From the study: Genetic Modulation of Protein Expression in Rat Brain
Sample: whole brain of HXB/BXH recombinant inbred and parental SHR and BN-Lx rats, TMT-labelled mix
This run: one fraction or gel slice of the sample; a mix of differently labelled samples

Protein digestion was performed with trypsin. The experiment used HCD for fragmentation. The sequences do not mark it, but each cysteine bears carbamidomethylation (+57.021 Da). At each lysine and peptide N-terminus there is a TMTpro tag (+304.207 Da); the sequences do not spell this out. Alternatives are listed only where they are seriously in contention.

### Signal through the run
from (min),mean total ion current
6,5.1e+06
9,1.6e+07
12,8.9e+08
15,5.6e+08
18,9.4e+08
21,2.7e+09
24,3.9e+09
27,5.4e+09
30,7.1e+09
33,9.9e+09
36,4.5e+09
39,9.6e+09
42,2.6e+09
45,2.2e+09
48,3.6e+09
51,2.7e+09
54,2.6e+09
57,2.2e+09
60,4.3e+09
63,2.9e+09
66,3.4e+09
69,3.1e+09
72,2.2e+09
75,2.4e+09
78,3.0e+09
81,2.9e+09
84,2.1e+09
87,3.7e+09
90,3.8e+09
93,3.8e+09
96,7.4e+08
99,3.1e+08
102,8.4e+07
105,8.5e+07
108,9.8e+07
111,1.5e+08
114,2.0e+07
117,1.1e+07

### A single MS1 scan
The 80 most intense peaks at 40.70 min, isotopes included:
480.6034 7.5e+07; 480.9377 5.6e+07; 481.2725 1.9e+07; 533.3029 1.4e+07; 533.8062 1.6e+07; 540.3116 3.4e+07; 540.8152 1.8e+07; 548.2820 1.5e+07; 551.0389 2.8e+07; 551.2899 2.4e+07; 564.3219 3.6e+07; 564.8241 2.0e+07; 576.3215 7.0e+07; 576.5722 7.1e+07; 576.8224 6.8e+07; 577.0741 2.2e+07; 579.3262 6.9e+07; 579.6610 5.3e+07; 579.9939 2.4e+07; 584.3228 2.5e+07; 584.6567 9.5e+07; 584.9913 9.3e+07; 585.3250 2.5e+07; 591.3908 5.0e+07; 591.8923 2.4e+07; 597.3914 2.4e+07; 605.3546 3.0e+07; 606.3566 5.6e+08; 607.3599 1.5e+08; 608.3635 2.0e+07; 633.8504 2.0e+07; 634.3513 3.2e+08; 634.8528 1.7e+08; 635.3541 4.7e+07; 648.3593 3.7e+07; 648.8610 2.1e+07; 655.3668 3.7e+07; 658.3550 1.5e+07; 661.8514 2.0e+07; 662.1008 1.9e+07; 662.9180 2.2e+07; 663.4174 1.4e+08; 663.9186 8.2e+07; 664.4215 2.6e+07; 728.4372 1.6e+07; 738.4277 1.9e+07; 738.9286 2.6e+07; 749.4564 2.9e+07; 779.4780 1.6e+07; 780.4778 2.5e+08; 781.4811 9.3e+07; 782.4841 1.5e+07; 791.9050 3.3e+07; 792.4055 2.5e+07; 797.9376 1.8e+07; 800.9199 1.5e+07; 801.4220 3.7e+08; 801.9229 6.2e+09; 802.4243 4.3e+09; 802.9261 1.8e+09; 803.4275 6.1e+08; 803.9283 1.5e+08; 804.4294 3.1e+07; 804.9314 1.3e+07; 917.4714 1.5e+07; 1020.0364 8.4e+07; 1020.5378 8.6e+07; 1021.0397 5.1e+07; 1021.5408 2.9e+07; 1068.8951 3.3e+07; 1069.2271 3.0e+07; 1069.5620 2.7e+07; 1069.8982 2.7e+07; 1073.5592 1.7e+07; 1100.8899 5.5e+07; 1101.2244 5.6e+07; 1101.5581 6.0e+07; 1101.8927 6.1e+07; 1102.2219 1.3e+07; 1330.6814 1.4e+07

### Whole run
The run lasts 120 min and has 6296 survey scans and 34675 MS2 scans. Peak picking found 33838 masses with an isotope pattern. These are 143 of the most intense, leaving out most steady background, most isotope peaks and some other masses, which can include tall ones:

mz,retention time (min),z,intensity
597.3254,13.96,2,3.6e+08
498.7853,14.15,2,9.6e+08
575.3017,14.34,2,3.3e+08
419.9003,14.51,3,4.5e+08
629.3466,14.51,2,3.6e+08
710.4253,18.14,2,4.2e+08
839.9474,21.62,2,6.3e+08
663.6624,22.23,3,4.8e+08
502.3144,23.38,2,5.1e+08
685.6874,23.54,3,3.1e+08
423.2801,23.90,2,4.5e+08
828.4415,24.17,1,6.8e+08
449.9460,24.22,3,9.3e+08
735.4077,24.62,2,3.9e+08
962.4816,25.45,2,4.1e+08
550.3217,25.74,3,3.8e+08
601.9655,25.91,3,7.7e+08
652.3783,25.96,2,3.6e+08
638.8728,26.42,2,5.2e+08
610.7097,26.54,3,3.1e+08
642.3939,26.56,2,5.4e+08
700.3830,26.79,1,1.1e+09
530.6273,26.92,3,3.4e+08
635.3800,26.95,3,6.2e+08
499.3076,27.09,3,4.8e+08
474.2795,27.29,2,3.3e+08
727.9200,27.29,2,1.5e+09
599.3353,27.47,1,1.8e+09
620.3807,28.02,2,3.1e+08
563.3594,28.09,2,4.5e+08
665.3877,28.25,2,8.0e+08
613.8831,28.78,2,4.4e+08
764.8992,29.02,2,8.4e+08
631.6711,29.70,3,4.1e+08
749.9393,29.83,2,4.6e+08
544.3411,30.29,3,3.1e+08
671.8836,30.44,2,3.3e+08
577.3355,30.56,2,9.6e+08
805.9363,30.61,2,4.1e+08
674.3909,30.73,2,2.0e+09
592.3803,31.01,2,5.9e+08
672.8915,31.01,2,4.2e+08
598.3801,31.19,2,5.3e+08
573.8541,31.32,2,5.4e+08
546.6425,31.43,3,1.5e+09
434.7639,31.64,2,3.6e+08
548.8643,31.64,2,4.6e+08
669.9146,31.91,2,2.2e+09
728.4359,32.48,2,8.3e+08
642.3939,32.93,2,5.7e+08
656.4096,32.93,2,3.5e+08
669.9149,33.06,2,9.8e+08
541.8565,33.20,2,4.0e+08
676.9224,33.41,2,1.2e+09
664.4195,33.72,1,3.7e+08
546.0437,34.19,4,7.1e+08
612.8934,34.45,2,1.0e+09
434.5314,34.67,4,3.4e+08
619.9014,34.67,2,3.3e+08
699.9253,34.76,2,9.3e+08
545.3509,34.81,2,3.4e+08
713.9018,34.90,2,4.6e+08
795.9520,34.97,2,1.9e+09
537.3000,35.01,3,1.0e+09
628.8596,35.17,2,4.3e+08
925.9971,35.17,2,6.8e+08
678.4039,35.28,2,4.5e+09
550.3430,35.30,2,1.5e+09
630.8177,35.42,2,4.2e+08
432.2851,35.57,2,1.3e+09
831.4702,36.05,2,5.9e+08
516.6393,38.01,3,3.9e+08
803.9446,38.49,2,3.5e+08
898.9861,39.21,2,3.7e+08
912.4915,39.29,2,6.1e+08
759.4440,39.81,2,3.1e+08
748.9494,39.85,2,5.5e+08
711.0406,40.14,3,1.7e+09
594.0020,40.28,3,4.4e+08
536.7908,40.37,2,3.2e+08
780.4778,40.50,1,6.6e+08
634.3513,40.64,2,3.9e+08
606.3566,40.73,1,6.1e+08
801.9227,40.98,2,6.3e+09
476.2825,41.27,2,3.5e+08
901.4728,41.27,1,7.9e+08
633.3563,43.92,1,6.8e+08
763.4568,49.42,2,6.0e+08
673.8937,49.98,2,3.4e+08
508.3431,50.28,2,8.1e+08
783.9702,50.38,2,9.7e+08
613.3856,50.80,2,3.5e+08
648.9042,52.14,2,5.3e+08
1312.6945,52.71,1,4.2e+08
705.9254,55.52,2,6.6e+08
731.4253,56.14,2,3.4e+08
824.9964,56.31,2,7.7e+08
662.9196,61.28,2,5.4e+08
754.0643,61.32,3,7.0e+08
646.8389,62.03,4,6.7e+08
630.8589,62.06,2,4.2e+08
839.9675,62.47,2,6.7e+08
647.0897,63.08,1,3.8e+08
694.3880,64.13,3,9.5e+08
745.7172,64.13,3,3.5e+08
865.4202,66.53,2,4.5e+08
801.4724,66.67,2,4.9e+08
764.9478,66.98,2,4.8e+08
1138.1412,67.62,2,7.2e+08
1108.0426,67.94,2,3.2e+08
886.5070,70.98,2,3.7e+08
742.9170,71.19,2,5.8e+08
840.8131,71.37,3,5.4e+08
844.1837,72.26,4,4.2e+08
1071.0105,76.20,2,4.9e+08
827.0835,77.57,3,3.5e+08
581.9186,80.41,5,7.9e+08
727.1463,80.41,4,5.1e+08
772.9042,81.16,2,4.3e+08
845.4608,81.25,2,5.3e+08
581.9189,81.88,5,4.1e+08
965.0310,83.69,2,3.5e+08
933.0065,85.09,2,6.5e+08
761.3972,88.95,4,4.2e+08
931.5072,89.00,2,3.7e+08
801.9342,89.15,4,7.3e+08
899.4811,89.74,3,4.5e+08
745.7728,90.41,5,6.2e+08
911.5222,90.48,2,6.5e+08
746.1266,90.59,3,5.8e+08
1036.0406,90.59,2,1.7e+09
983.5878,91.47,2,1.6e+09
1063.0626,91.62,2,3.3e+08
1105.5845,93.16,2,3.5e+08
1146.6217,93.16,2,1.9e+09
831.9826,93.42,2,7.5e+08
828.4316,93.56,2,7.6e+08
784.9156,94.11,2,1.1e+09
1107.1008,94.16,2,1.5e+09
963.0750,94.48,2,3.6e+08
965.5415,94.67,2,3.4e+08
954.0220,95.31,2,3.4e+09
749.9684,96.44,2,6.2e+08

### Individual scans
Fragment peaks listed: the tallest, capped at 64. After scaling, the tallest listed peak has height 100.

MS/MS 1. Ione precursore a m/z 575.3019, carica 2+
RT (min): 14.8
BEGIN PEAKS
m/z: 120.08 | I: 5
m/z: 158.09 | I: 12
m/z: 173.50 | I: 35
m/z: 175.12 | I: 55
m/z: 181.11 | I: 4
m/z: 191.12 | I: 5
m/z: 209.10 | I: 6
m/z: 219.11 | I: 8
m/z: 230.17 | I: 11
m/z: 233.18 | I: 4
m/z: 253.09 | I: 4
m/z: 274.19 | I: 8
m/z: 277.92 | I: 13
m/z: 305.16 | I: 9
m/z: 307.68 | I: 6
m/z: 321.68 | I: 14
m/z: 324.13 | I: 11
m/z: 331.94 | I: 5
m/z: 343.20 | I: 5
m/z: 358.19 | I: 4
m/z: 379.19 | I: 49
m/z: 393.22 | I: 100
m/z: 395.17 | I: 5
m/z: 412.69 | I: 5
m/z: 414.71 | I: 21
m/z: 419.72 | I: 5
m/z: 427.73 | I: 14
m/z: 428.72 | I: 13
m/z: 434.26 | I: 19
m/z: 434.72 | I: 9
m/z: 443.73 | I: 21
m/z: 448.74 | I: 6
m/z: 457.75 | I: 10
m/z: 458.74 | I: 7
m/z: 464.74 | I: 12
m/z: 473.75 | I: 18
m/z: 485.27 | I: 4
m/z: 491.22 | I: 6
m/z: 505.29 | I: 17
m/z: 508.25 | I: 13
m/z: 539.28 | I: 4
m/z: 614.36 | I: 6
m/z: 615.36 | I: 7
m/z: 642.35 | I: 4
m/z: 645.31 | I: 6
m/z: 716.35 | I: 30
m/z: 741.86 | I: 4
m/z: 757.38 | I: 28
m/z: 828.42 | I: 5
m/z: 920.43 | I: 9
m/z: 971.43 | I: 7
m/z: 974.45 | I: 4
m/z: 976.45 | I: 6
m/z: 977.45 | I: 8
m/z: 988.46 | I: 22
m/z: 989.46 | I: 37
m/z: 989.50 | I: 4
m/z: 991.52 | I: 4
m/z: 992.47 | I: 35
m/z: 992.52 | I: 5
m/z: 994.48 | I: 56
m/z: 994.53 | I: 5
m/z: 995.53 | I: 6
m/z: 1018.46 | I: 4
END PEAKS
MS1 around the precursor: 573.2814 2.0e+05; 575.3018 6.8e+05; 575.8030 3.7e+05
First choice: EAHDAFR 0.99
Peak assignments:
  120.08 F immonium
  158.09 y1-NH3
  175.12 y1
  181.11 int(AH-CO)
  191.12 int(AF-CO)
  209.10 int(AH)
  219.11 int(AF)
  253.09 int(HD)
  305.16 y2-NH3
  324.13 int(AHD)
  379.19 b4++
  393.22 y3
  395.17 int(AHDA)
  414.71 b5++
  434.26 b1
  491.22 y4-NH3
  505.29 b2
  508.25 y4
  614.36 a3
  642.35 b3
  645.31 y5
  716.35 y6
  757.38 b4
  828.42 b5

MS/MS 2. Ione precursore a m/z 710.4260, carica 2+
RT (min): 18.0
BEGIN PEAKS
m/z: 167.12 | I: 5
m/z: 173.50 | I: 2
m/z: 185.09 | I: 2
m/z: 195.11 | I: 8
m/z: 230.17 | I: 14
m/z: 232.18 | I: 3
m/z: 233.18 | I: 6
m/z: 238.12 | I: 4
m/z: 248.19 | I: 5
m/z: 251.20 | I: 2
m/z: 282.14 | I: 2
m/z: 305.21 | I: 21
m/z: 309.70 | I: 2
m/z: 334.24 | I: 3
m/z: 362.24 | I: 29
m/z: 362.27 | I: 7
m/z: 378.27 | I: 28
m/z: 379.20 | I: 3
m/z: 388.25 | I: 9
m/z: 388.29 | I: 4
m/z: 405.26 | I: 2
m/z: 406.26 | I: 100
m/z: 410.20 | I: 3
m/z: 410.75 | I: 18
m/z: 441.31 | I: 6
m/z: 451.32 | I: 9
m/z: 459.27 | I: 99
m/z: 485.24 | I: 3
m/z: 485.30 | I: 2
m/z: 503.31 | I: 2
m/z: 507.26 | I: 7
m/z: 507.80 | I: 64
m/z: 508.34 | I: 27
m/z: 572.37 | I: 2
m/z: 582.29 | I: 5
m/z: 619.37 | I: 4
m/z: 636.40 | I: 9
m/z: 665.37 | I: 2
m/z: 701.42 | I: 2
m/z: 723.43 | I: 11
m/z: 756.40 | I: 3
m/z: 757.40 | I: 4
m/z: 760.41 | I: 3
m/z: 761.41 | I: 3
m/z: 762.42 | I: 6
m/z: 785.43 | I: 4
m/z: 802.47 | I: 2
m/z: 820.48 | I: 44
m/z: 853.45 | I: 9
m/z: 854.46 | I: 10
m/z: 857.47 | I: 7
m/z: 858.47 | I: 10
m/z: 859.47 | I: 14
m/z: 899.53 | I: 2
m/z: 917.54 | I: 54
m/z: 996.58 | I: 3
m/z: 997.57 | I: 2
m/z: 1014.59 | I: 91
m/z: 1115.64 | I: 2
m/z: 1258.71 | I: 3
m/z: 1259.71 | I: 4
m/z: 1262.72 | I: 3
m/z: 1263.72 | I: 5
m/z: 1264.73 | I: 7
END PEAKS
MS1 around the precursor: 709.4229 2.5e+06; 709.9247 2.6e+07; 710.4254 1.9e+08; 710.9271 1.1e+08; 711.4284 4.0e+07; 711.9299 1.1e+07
First choice: TPPPSQGK 0.99
Peak assignments:
  167.12 int(PP-CO)
  185.09 int(PS)
  195.11 int(PP)
  282.14 int(PPS)
  305.21 whole tag
  378.27 a1
  379.20 int(PPPS)
  406.26 b1
  410.20 int(PPSQ)
  410.75 y5++
  451.32 y1
  459.27 y6++
  485.30 b2-H2O
  503.31 b2
  507.26 int(PPPSQ)
  507.80 y7++
  508.34 y2
  572.37 a3
  619.37 y3-NH3
  636.40 y3
  701.42 precursor-H2O++
  723.43 y4
  802.47 y5-H2O
  820.48 y5
  899.53 y6-H2O
  917.54 y6
  996.58 y7-H2O
  997.57 y7-NH3
  1014.59 y7

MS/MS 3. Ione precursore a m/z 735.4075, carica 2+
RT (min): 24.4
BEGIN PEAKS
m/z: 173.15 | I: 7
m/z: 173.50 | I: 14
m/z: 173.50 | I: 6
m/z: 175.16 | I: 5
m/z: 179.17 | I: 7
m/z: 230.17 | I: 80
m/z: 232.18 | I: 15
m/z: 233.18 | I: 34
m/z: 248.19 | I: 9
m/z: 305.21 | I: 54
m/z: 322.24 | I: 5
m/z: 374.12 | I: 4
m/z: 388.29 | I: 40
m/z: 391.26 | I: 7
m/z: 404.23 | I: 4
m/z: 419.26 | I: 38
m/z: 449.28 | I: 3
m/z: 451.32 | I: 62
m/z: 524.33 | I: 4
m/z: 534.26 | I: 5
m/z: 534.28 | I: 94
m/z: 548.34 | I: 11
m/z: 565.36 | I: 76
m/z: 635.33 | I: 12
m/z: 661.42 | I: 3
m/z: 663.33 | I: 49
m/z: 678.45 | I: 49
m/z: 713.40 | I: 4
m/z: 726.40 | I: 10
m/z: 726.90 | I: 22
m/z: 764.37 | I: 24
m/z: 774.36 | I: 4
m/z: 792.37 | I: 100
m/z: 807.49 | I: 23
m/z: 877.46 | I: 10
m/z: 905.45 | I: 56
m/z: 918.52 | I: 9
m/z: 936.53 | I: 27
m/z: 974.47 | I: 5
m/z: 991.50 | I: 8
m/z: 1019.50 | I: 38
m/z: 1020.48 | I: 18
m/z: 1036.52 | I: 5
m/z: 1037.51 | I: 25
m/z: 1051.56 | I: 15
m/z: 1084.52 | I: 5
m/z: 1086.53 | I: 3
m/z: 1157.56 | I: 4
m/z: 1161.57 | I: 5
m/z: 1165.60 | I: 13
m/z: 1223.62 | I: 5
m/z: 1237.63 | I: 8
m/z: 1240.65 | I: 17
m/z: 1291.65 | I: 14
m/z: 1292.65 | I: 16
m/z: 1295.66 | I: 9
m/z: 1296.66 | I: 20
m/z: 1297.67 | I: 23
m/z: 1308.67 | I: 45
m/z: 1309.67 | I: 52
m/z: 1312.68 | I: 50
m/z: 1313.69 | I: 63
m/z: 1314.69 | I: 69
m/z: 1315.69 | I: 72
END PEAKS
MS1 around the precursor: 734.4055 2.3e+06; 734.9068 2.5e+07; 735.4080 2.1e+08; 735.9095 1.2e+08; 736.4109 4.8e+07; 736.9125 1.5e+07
First choice: NDEELNK 0.99
Peak assignments:
  305.21 whole tag
  374.12 int(DEE)
  391.26 a1
  419.26 b1
  451.32 y1
  534.28 b2
  548.34 y2-NH3
  565.36 y2
  635.33 a3
  661.42 y3-NH3
  663.33 b3
  678.45 y3
  726.40 precursor-H2O++
  726.90 precursor-NH3++
  764.37 a4
  774.36 b4-H2O
  792.37 b4
  807.49 y4
  877.46 a5
  905.45 b5
  918.52 y5-H2O
  936.53 y5
  991.50 a6
  1019.50 b6
  1051.56 y6

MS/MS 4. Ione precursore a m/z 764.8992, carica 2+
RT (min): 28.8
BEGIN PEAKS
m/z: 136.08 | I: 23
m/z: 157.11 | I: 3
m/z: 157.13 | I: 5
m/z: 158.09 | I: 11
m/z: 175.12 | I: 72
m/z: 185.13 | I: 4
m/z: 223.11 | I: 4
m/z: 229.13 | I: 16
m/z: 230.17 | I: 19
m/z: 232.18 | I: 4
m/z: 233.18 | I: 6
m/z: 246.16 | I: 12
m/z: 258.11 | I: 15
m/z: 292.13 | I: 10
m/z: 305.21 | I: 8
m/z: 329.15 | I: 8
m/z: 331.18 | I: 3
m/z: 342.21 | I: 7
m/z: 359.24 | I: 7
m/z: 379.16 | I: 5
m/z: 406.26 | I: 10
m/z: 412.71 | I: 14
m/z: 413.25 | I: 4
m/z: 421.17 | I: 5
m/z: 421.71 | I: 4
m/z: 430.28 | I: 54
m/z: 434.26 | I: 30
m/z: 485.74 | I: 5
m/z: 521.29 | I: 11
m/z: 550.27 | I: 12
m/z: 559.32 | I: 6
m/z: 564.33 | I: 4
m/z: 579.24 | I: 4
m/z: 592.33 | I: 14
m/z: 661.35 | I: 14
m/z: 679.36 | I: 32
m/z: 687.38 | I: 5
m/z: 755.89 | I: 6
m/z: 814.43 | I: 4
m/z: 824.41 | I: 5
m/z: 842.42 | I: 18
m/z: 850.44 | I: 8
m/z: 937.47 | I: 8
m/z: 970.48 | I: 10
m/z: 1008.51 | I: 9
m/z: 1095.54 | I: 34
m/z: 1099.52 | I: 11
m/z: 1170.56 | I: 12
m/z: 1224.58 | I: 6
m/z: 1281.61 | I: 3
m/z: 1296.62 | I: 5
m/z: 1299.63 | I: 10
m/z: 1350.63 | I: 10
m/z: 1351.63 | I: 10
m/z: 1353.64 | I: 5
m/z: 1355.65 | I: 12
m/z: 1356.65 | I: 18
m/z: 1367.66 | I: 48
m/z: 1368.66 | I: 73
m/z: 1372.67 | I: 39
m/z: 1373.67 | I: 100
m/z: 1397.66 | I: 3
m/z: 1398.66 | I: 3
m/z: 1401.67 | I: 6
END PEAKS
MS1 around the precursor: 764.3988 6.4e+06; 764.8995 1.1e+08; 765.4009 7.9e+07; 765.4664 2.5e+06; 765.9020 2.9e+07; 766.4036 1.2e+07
First choice: ESASYQEALAR 0.99
Peak assignments:
  136.08 Y immonium
  157.11 y1-H2O
  157.13 int(AL-CO)
  158.09 y1-NH3
  175.12 y1
  185.13 int(AL)
  229.13 y2-NH3
  246.16 y2
  258.11 int(QE)
  292.13 int(YQ)
  305.21 whole tag
  329.15 int(QEA)
  342.21 y3-NH3
  359.24 y3
  379.16 int(SYQ)
  406.26 a1
  413.25 y4-NH3
  421.17 int(YQE)
  430.28 y4
  434.26 b1
  521.29 b2
  559.32 y5
  564.33 a3
  592.33 b3
  661.35 b4-H2O
  679.36 b4
  687.38 y6
  755.89 precursor-H2O++
  814.43 a5
  824.41 b5-H2O
  842.42 b5
  850.44 y7
  937.47 y8
  970.48 b6
  1008.51 y9
  1095.54 y10
  1099.52 b7
  1170.56 b8

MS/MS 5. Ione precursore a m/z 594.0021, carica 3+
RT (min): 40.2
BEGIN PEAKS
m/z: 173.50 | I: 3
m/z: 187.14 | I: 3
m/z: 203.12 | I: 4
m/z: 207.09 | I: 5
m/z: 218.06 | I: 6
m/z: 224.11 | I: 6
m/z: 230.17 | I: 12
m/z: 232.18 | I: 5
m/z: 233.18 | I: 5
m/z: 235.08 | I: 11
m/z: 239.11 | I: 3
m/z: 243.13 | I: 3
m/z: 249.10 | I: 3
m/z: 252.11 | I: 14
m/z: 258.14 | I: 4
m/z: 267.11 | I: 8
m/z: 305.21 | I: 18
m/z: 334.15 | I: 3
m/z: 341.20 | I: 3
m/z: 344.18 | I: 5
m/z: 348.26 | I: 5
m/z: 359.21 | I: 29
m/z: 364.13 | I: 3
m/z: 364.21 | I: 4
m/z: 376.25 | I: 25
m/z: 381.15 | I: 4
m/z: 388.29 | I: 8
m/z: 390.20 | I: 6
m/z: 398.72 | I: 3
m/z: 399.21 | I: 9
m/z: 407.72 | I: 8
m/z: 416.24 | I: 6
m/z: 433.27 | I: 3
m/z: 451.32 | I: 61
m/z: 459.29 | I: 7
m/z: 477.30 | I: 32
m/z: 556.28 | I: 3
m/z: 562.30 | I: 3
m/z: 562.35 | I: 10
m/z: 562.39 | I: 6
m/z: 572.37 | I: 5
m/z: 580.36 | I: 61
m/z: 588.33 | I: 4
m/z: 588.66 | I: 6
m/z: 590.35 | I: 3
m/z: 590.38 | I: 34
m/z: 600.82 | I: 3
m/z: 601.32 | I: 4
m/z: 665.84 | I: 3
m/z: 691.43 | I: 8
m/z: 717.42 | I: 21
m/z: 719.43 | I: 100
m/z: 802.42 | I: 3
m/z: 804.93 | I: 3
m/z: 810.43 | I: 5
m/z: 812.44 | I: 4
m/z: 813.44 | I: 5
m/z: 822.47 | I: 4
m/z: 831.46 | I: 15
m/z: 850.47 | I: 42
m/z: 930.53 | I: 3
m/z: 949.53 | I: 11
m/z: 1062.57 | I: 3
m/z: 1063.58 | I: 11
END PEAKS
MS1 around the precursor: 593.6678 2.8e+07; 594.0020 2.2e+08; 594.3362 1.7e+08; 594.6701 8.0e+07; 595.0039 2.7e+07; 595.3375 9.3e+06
First choice: ATLEMVNHEK 0.99
Peak assignments:
  224.11 int(NH-CO)
  239.11 int(HE-CO)
  243.13 int(LE)
  249.10 int(HE-H2O)
  252.11 int(NH)
  267.11 int(HE)
  305.21 whole tag
  344.18 int(TLE)
  348.26 a1
  359.21 y3++
  376.25 b1
  381.15 int(NHE)
  407.72 y4-NH3++
  416.24 y4++
  451.32 y1
  459.29 b2-H2O
  477.30 b2
  562.35 y2-H2O
  562.39 a3
  572.37 b3-H2O
  580.36 y2
  588.33 precursor-NH3+++
  588.66 precursor-NH3+++ iso1
  590.38 b3
  600.82 b8++
  601.32 b8++ iso1
  691.43 a4
  717.42 y3
  719.43 b4
  822.47 a5
  831.46 y4
  850.47 b5
  930.53 y5
  949.53 b6
  1063.58 b7

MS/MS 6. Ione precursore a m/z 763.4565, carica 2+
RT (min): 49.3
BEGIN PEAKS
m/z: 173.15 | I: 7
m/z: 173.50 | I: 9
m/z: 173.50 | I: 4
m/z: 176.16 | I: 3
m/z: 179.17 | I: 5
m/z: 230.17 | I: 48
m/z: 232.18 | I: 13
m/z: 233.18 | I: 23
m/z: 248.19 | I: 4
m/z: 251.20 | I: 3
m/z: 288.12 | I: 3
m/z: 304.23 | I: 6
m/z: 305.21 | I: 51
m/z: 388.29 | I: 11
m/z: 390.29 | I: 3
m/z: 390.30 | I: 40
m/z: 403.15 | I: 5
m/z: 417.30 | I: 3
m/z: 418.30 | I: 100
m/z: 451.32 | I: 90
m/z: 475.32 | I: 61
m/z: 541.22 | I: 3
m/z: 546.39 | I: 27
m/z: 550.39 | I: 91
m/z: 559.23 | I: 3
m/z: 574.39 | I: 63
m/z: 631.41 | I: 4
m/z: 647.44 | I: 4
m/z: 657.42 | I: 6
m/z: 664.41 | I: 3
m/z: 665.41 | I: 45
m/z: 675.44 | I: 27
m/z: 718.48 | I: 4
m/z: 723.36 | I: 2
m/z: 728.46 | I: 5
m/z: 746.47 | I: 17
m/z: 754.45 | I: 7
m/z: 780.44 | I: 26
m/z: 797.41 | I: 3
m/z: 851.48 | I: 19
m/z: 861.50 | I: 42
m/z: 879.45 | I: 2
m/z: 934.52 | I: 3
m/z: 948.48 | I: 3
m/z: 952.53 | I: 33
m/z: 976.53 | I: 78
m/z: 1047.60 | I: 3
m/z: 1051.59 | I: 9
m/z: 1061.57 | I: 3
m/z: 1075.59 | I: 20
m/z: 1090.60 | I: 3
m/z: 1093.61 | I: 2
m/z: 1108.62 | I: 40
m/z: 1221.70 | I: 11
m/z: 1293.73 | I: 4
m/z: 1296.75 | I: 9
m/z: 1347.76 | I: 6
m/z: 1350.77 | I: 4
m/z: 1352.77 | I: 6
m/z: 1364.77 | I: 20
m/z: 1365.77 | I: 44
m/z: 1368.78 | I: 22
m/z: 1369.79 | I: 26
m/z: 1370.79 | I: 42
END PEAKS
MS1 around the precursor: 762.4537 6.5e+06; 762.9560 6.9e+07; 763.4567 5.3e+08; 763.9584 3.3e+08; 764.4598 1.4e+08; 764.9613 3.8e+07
First choice: LGVTADDVK 0.99
Peak assignments:
  288.12 int(TAD)
  305.21 whole tag
  390.30 a1
  403.15 int(TADD)
  418.30 b1
  451.32 y1
  475.32 b2
  546.39 a3
  550.39 y2
  574.39 b3
  647.44 a4
  657.42 b4-H2O
  665.41 y3
  675.44 b4
  718.48 a5
  728.46 b5-H2O
  746.47 b5
  754.45 precursor-H2O++
  780.44 y4
  851.48 y5
  861.50 b6
  934.52 y6-H2O
  952.53 y6
  976.53 b7
  1047.60 a8
  1051.59 y7
  1075.59 b8
  1090.60 y8-H2O
  1108.62 y8

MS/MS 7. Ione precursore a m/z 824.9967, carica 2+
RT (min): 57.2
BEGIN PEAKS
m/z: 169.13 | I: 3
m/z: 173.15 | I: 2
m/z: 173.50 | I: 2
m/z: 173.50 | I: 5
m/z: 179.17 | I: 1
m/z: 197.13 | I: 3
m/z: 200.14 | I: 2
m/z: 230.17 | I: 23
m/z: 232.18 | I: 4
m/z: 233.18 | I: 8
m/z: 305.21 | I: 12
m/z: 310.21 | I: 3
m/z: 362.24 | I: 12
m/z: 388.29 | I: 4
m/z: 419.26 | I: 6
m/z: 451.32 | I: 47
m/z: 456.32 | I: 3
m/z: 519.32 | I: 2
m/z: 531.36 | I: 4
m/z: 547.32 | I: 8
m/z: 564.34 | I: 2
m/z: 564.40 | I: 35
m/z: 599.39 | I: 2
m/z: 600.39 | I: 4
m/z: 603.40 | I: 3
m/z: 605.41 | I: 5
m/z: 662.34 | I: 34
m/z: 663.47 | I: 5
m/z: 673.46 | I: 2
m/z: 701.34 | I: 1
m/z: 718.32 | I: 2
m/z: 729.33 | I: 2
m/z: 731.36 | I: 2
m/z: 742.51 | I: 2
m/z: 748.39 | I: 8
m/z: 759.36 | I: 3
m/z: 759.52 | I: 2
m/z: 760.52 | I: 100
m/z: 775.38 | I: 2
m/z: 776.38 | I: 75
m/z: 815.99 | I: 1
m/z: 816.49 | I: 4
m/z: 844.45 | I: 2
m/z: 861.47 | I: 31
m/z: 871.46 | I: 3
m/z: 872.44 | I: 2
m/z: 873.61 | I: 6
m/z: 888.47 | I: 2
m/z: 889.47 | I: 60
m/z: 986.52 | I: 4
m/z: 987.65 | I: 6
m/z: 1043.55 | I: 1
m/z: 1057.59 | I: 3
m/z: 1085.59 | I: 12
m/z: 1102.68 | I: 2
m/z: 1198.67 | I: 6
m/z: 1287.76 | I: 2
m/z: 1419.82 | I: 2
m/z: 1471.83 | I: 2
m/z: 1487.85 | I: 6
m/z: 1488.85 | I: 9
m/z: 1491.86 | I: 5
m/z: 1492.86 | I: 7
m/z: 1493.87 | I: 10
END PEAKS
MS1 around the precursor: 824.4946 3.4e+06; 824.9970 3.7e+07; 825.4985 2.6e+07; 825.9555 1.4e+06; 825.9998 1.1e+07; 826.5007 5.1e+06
First choice: GGQDNIPVLK 0.99
Peak assignments:
  169.13 int(PV-CO)
  197.13 int(PV)
  305.21 whole tag
  310.21 int(IPV)
  362.24 b1
  419.26 b2
  451.32 y1
  519.32 a3
  547.32 b3
  564.40 y2
  662.34 b4
  663.47 y3
  742.51 y4-H2O
  748.39 a5
  759.36 b5-NH3
  760.52 y4
  776.38 b5
  815.99 precursor-H2O++
  816.49 precursor-NH3++
  861.47 a6
  871.46 b6-H2O
  872.44 b6-NH3
  873.61 y5
  889.47 b6
  986.52 b7
  987.65 y6
  1057.59 a8
  1085.59 b8
  1102.68 y7
  1198.67 b9
  1287.76 y9

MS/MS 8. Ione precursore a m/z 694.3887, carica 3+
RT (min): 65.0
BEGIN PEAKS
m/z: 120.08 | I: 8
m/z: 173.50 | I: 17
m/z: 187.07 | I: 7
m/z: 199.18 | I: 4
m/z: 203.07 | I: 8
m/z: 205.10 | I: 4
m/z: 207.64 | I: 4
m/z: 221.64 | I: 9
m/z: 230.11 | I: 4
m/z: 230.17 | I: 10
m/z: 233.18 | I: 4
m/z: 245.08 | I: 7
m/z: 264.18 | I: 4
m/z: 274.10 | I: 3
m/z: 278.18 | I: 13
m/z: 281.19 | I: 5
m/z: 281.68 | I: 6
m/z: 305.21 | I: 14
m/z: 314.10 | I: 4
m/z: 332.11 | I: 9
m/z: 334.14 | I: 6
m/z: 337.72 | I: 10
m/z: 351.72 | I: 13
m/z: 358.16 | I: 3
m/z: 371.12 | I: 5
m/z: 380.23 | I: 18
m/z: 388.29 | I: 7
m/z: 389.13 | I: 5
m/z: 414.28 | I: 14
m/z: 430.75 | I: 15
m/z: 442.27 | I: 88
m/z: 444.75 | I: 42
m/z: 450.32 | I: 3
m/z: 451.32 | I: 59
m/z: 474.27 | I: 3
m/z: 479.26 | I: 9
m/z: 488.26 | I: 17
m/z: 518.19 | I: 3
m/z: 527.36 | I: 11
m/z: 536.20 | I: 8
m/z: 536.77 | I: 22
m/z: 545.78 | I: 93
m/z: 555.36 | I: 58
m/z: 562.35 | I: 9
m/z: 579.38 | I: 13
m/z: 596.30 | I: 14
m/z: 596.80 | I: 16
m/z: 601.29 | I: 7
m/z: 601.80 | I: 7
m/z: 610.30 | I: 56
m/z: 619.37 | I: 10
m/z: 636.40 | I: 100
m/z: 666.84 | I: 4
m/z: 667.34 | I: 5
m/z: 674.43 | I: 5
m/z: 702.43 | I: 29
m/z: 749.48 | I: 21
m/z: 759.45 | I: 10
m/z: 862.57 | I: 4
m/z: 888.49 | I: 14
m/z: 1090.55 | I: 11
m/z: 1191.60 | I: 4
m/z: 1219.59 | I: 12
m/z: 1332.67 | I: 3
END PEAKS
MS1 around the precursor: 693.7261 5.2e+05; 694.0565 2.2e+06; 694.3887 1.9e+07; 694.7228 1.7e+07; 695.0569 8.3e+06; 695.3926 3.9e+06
First choice: HIFGESDELIGQK 0.99
Peak assignments:
  120.08 F immonium
  187.07 int(GE)
  203.07 int(SD)
  205.10 int(FG)
  221.64 b1++
  245.08 int(DE)
  274.10 int(GES)
  278.18 b2++
  281.68 y2-NH3++
  305.21 whole tag
  314.10 int(ESD-H2O)
  332.11 int(ESD)
  334.14 int(FGE)
  351.72 b3++
  358.16 int(DEL)
  380.23 b4++
  389.13 int(GESD)
  414.28 a1
  442.27 b1
  444.75 b5++
  451.32 y1
  479.26 b6-H2O++
  488.26 b6++
  527.36 a2
  536.77 b7-H2O++
  545.78 b7++
  555.36 b2
  562.35 y2-NH3
  579.38 y2
  601.29 b8-H2O++
  601.80 b8-H2O++ iso1
  610.30 b8++
  619.37 y3-NH3
  636.40 y3
  666.84 b9++
  667.34 b9++ iso1
  674.43 a3
  702.43 b3
  749.48 y4
  759.45 b4
  862.57 y5
  888.49 b5
  1090.55 b7
  1191.60 a8
  1219.59 b8
  1332.67 b9

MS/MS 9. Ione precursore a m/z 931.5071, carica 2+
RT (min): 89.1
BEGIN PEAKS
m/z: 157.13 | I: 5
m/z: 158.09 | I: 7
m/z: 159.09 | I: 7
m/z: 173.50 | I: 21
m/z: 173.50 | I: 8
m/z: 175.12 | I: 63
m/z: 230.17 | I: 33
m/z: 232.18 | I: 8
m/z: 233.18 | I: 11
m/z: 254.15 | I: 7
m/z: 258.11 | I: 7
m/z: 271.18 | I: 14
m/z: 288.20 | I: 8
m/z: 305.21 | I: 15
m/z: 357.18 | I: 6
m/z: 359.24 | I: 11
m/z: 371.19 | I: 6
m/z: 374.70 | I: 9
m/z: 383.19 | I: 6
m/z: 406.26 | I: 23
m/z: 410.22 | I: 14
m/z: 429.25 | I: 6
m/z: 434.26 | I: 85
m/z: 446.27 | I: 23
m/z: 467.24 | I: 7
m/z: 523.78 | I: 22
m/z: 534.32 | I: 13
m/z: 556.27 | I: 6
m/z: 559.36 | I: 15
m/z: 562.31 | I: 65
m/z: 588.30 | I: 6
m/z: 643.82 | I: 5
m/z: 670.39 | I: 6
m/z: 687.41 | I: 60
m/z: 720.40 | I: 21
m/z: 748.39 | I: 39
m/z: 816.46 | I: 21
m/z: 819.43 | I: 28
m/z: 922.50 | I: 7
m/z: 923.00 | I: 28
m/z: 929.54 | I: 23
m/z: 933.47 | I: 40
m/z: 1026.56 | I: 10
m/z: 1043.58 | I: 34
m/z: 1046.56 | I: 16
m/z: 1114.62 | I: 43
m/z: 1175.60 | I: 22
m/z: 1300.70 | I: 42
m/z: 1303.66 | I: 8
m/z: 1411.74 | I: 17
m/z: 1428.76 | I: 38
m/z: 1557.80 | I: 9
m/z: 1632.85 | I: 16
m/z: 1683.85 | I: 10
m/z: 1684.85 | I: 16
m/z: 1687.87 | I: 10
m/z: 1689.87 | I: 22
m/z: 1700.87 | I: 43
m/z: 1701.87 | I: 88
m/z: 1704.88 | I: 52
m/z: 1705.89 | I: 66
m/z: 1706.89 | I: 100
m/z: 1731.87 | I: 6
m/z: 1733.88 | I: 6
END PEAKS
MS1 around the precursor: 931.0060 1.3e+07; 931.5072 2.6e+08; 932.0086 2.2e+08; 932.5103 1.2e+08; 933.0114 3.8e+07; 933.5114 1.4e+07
First choice: EQWANLEQLSAIR 0.99
Peak assignments:
  158.09 y1-NH3
  159.09 W immonium
  175.12 y1
  258.11 int(EQ)
  271.18 y2-NH3
  288.20 y2
  305.21 whole tag
  357.18 int(NLE)
  359.24 y3
  371.19 int(LEQ)
  406.26 a1
  429.25 y4-NH3
  434.26 b1
  446.27 y4
  534.32 a2
  559.36 y5
  562.31 b2
  670.39 y6-NH3
  687.41 y6
  720.40 a3
  748.39 b3
  816.46 y7
  819.43 b4
  922.50 precursor-H2O++
  923.00 precursor-NH3++
  929.54 y8
  933.47 b5
  1026.56 y9-NH3
  1043.58 y9
  1046.56 b6
  1114.62 y10
  1175.60 b7
  1300.70 y11
  1303.66 b8
  1411.74 y12-NH3
  1428.76 y12

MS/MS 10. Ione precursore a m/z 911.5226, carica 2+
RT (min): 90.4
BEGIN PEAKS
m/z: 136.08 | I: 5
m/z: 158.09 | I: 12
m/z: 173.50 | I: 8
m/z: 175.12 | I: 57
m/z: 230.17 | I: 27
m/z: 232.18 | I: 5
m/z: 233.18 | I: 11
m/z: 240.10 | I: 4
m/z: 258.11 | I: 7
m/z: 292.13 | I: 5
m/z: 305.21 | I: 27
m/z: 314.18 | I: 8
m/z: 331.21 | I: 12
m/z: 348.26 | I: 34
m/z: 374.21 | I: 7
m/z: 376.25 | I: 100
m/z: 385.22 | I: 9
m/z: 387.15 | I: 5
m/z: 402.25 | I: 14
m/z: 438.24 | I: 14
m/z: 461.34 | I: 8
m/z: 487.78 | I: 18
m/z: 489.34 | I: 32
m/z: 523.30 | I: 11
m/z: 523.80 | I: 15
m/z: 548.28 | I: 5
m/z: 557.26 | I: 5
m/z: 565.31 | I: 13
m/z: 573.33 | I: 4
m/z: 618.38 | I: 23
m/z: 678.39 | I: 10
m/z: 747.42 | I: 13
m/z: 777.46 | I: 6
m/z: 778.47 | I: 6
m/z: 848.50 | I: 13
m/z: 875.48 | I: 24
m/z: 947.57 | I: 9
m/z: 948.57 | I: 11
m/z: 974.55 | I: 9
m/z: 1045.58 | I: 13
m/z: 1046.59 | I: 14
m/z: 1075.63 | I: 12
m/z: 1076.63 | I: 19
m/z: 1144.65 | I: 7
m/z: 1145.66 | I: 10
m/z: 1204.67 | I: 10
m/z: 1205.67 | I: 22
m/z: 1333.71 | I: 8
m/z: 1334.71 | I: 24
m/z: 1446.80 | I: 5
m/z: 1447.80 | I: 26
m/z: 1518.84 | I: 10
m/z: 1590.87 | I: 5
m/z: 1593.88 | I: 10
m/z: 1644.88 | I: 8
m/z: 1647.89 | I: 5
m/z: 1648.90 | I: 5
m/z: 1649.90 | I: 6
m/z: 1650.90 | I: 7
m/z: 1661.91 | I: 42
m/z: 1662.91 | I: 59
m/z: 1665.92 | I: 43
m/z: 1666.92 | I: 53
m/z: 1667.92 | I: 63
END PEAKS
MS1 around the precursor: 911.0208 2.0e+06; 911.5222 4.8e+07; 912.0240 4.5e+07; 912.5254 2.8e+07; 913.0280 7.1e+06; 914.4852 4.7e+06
First choice: AIEEQVAVIYAGVR 0.99
Peak assignments:
  136.08 Y immonium
  158.09 y1-NH3
  175.12 y1
  240.10 int(EQ-H2O)
  258.11 int(EQ)
  292.13 int(YAG)
  305.21 whole tag
  314.18 y3-NH3
  331.21 y3
  348.26 a1
  376.25 b1
  385.22 y4-NH3
  387.15 int(EEQ)
  402.25 y4
  461.34 a2
  489.34 b2
  548.28 y5-NH3
  565.31 y5
  618.38 b3
  678.39 y6
  747.42 b4
  777.46 y7
  848.50 y8
  875.48 b5
  947.57 y9
  974.55 b6
  1045.58 b7
  1046.59 b7 iso1
  1075.63 y10
  1144.65 b8
  1204.67 y11
  1333.71 y12
  1446.80 y13

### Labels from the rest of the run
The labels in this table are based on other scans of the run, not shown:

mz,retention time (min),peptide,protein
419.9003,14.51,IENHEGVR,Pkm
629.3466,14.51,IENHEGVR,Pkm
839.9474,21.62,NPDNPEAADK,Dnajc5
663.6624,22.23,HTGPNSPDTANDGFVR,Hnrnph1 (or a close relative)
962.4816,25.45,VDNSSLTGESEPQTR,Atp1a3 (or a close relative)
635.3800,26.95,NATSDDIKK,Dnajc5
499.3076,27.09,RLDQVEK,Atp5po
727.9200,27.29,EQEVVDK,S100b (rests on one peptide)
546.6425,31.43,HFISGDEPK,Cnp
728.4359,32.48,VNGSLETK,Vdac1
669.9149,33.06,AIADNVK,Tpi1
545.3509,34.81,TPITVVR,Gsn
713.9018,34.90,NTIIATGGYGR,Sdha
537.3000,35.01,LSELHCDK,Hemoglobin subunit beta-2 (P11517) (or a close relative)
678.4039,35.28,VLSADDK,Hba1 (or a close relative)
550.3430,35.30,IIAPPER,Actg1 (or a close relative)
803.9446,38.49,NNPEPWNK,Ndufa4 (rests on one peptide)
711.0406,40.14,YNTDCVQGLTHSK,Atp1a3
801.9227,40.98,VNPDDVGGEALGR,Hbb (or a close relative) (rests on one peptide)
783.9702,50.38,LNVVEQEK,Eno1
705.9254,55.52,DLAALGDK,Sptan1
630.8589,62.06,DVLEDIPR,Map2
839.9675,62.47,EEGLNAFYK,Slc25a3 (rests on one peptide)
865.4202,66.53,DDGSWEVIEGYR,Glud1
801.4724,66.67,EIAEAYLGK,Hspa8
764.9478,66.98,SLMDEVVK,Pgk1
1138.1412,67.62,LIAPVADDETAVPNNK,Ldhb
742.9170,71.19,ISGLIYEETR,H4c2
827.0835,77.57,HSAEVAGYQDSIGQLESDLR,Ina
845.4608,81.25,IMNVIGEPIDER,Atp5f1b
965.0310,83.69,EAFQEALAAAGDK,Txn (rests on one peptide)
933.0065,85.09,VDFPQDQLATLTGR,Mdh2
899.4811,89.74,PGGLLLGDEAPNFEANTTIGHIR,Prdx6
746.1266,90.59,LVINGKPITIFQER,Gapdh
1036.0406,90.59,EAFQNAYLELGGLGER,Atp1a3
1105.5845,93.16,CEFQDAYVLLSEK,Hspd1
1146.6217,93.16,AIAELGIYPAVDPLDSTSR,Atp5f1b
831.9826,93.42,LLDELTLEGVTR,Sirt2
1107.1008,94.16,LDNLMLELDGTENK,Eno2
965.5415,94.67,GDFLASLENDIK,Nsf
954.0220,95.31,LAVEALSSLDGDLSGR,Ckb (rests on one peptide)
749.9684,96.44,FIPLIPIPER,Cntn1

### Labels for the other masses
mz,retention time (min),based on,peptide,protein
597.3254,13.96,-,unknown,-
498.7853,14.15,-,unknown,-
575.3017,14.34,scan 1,EAHDAFR,Sptan1
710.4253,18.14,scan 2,TPPPSQGK,Mbp
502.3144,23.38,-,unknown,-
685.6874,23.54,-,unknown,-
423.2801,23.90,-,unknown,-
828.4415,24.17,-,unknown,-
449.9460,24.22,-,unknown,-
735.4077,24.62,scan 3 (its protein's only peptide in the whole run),NDEELNK,Histone H2A type 1-C (P0C169) (or a close relative) (rests on one peptide)
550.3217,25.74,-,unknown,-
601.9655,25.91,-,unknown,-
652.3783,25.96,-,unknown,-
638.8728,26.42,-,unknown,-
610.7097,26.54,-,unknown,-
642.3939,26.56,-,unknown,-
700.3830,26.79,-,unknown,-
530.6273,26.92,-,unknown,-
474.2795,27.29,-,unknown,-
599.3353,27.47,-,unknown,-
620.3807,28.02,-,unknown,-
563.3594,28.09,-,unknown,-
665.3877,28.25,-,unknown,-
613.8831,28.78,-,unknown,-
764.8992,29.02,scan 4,ESASYQEALAR,Gfap
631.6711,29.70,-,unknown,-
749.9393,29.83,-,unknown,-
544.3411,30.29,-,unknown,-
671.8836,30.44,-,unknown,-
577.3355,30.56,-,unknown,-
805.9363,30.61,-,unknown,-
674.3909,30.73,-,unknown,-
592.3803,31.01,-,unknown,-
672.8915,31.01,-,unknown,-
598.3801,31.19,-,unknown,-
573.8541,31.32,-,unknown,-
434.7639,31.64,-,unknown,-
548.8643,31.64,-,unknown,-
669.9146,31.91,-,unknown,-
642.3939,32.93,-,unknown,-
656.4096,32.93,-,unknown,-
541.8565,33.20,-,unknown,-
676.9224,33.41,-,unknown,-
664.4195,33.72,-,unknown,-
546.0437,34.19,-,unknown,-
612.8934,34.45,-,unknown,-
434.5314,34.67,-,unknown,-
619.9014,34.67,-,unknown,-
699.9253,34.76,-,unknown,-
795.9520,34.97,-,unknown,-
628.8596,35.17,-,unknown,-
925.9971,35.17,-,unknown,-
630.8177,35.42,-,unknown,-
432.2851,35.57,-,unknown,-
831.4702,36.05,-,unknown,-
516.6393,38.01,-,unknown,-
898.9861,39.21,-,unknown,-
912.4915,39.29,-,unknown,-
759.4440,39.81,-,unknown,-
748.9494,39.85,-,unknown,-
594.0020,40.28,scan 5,ATLEMVNHEK,Nefm
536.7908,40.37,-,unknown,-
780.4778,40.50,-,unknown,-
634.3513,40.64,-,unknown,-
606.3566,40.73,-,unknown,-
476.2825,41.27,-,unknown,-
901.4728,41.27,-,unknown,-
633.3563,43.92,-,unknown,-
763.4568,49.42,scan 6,LGVTADDVK,Mdh1
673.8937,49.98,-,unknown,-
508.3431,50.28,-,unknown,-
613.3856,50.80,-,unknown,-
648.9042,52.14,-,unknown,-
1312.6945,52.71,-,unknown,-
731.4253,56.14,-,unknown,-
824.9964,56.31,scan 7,GGQDNIPVLK,Atp1a3
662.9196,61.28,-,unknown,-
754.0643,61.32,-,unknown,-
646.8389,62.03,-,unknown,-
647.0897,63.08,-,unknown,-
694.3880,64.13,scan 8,HIFGESDELIGQK,Tpi1
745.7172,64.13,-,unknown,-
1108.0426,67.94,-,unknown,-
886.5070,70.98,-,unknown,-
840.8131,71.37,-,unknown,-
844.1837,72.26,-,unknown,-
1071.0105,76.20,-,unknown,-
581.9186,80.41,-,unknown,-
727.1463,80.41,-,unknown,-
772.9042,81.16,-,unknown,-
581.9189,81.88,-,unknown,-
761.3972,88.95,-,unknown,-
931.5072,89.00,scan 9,EQWANLEQLSAIR,Sptbn1
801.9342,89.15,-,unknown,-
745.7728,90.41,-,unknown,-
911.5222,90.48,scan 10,AIEEQVAVIYAGVR,Atp5f1a
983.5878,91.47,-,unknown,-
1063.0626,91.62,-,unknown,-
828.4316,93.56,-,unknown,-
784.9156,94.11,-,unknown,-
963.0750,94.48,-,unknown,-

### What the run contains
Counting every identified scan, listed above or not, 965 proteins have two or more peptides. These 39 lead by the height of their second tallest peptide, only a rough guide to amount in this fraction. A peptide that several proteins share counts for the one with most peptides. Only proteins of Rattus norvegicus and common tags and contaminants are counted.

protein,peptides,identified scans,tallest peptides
"Sodium/potassium-transporting ATPase subunit alpha-3 (Atp1a3, P06687)",9,38,1.7e+09 1.7e+09 7.7e+08
"Triosephosphate isomerase (Tpi1, P48500)",2,15,9.8e+08 9.5e+08
"DnaJ homolog subfamily C member 5 (Dnajc5, P60905)",3,6,6.3e+08 6.2e+08 3.8e+06
"ATP synthase F(1) complex catalytic subunit beta, mitochondrial (Atp5f1b, P10719)",7,69,1.9e+09 5.3e+08 6.9e+07
"Spectrin alpha chain, non-erythrocytic 1 (Sptan1, P16086)",17,50,6.6e+08 3.4e+08 3.3e+08
"Malate dehydrogenase, mitochondrial (Mdh2, P04636)",7,39,6.5e+08 2.9e+08 1.2e+08
"Glial fibrillary acidic protein (Gfap, P47819)",9,27,8.4e+08 2.7e+08 9.9e+07
"Myelin basic protein (Mbp, P02688)",4,20,4.2e+08 2.7e+08 1.7e+08
"Microtubule-associated protein 2 (Map2, P15146)",14,30,4.2e+08 2.5e+08 4.4e+07
"Vesicle-fusing ATPase (Nsf, Q9QUL6)",2,5,3.4e+08 2.5e+08
Hemoglobin subunit beta-2 (P11517) (or a close relative),3,17,1.0e+09 2.2e+08 8.4e+07
"Contactin-1 (Cntn1, Q63198)",7,16,6.2e+08 2.1e+08 5.0e+07
"Tubulin alpha-1A chain (Tuba1a, P68370) (or a close relative)",9,141,2.9e+08 1.9e+08 1.9e+08
"Spectrin beta chain (Sptbn1, A6JQC5)",22,85,3.7e+08 1.9e+08 1.9e+08
"ADP/ATP translocase 1 (Slc25a4, Q05962)",4,12,6.1e+08 1.9e+08 9.2e+06
"NADH dehydrogenase [ubiquinone] 1 beta subcomplex subunit 10 (Ndufb10, A6HCX0)",3,10,2.1e+08 1.7e+08 2.3e+07
"ATP synthase F(1) complex subunit alpha, mitochondrial (Atp5f1a, P15999)",8,29,6.5e+08 1.6e+08 1.1e+08
"Alpha-internexin (Ina, P23565)",11,40,3.5e+08 1.5e+08 1.2e+08
"Alpha-enolase (Eno1, P04764)",3,25,9.7e+08 1.5e+08 9.2e+07
"Actin, cytoplasmic 2 (Actg1, P63259) (or a close relative)",7,34,1.5e+09 1.4e+08 3.2e+07
"Neural cell adhesion molecule 1 (Ncam1, P13596)",5,20,1.9e+08 1.4e+08 2.6e+07
"Aconitate hydratase, mitochondrial (Aco2, Q9ER34)",7,44,1.7e+08 1.2e+08 5.9e+07
"Glycogen phosphorylase, brain form (Pygb, P53534)",4,13,2.0e+08 1.2e+08 4.1e+07
"Microtubule-associated protein 6 (Map6, Q63560)",9,25,1.2e+08 1.1e+08 1.1e+08
"Heat shock cognate 71 kDa protein (Hspa8, P63018)",7,20,4.9e+08 1.1e+08 1.0e+08
"Syntaxin-1B (Stx1b, P61265)",7,18,1.1e+08 1.1e+08 4.9e+07
"Cytoplasmic dynein 1 heavy chain 1 (Dync1h1, P38650)",17,48,1.4e+08 1.0e+08 7.1e+07
"Protein phosphatase 2 scaffold subunit A alpha (Ppp2r1a, A0ABK0M661)",6,20,1.1e+08 1.0e+08 6.1e+07
"MICOS complex subunit Mic60 (Immt, Q3KR86)",7,18,1.1e+08 1.0e+08 6.3e+07
"Glutathione S-transferase Mu 1 (Gstm1, P04905)",3,13,1.2e+08 1.0e+08 6.8e+06
"Protein disulfide-isomerase A3 (Pdia3, P11598)",2,10,1.3e+08 1.0e+08
"Phosphatidylethanolamine-binding protein 1 (Pebp1, P31044)",2,8,1.4e+08 1.0e+08
"Endoplasmic reticulum chaperone BiP (Hspa5, P06761)",7,32,2.5e+08 9.8e+07 5.2e+07
"Phosphoglycerate kinase 1 (Pgk1, P16617)",5,35,4.8e+08 9.5e+07 9.1e+07
"Disks large homolog 4 (Dlg4, P31016)",5,15,1.0e+08 9.5e+07 2.3e+07
"Calretinin (Calb2, P47728)",3,14,1.4e+08 9.0e+07 1.0e+07
"Dihydropyrimidinase-related protein 2 (Dpysl2, P47942)",6,30,1.2e+08 8.8e+07 7.3e+07
"Protein kinase C and casein kinase substrate in neurons protein 1 (Pacsin1, Q9Z0W5)",2,5,9.7e+07 8.8e+07
"Peroxiredoxin-5, mitochondrial (Prdx5, Q9R063)",2,12,1.3e+08 8.7e+07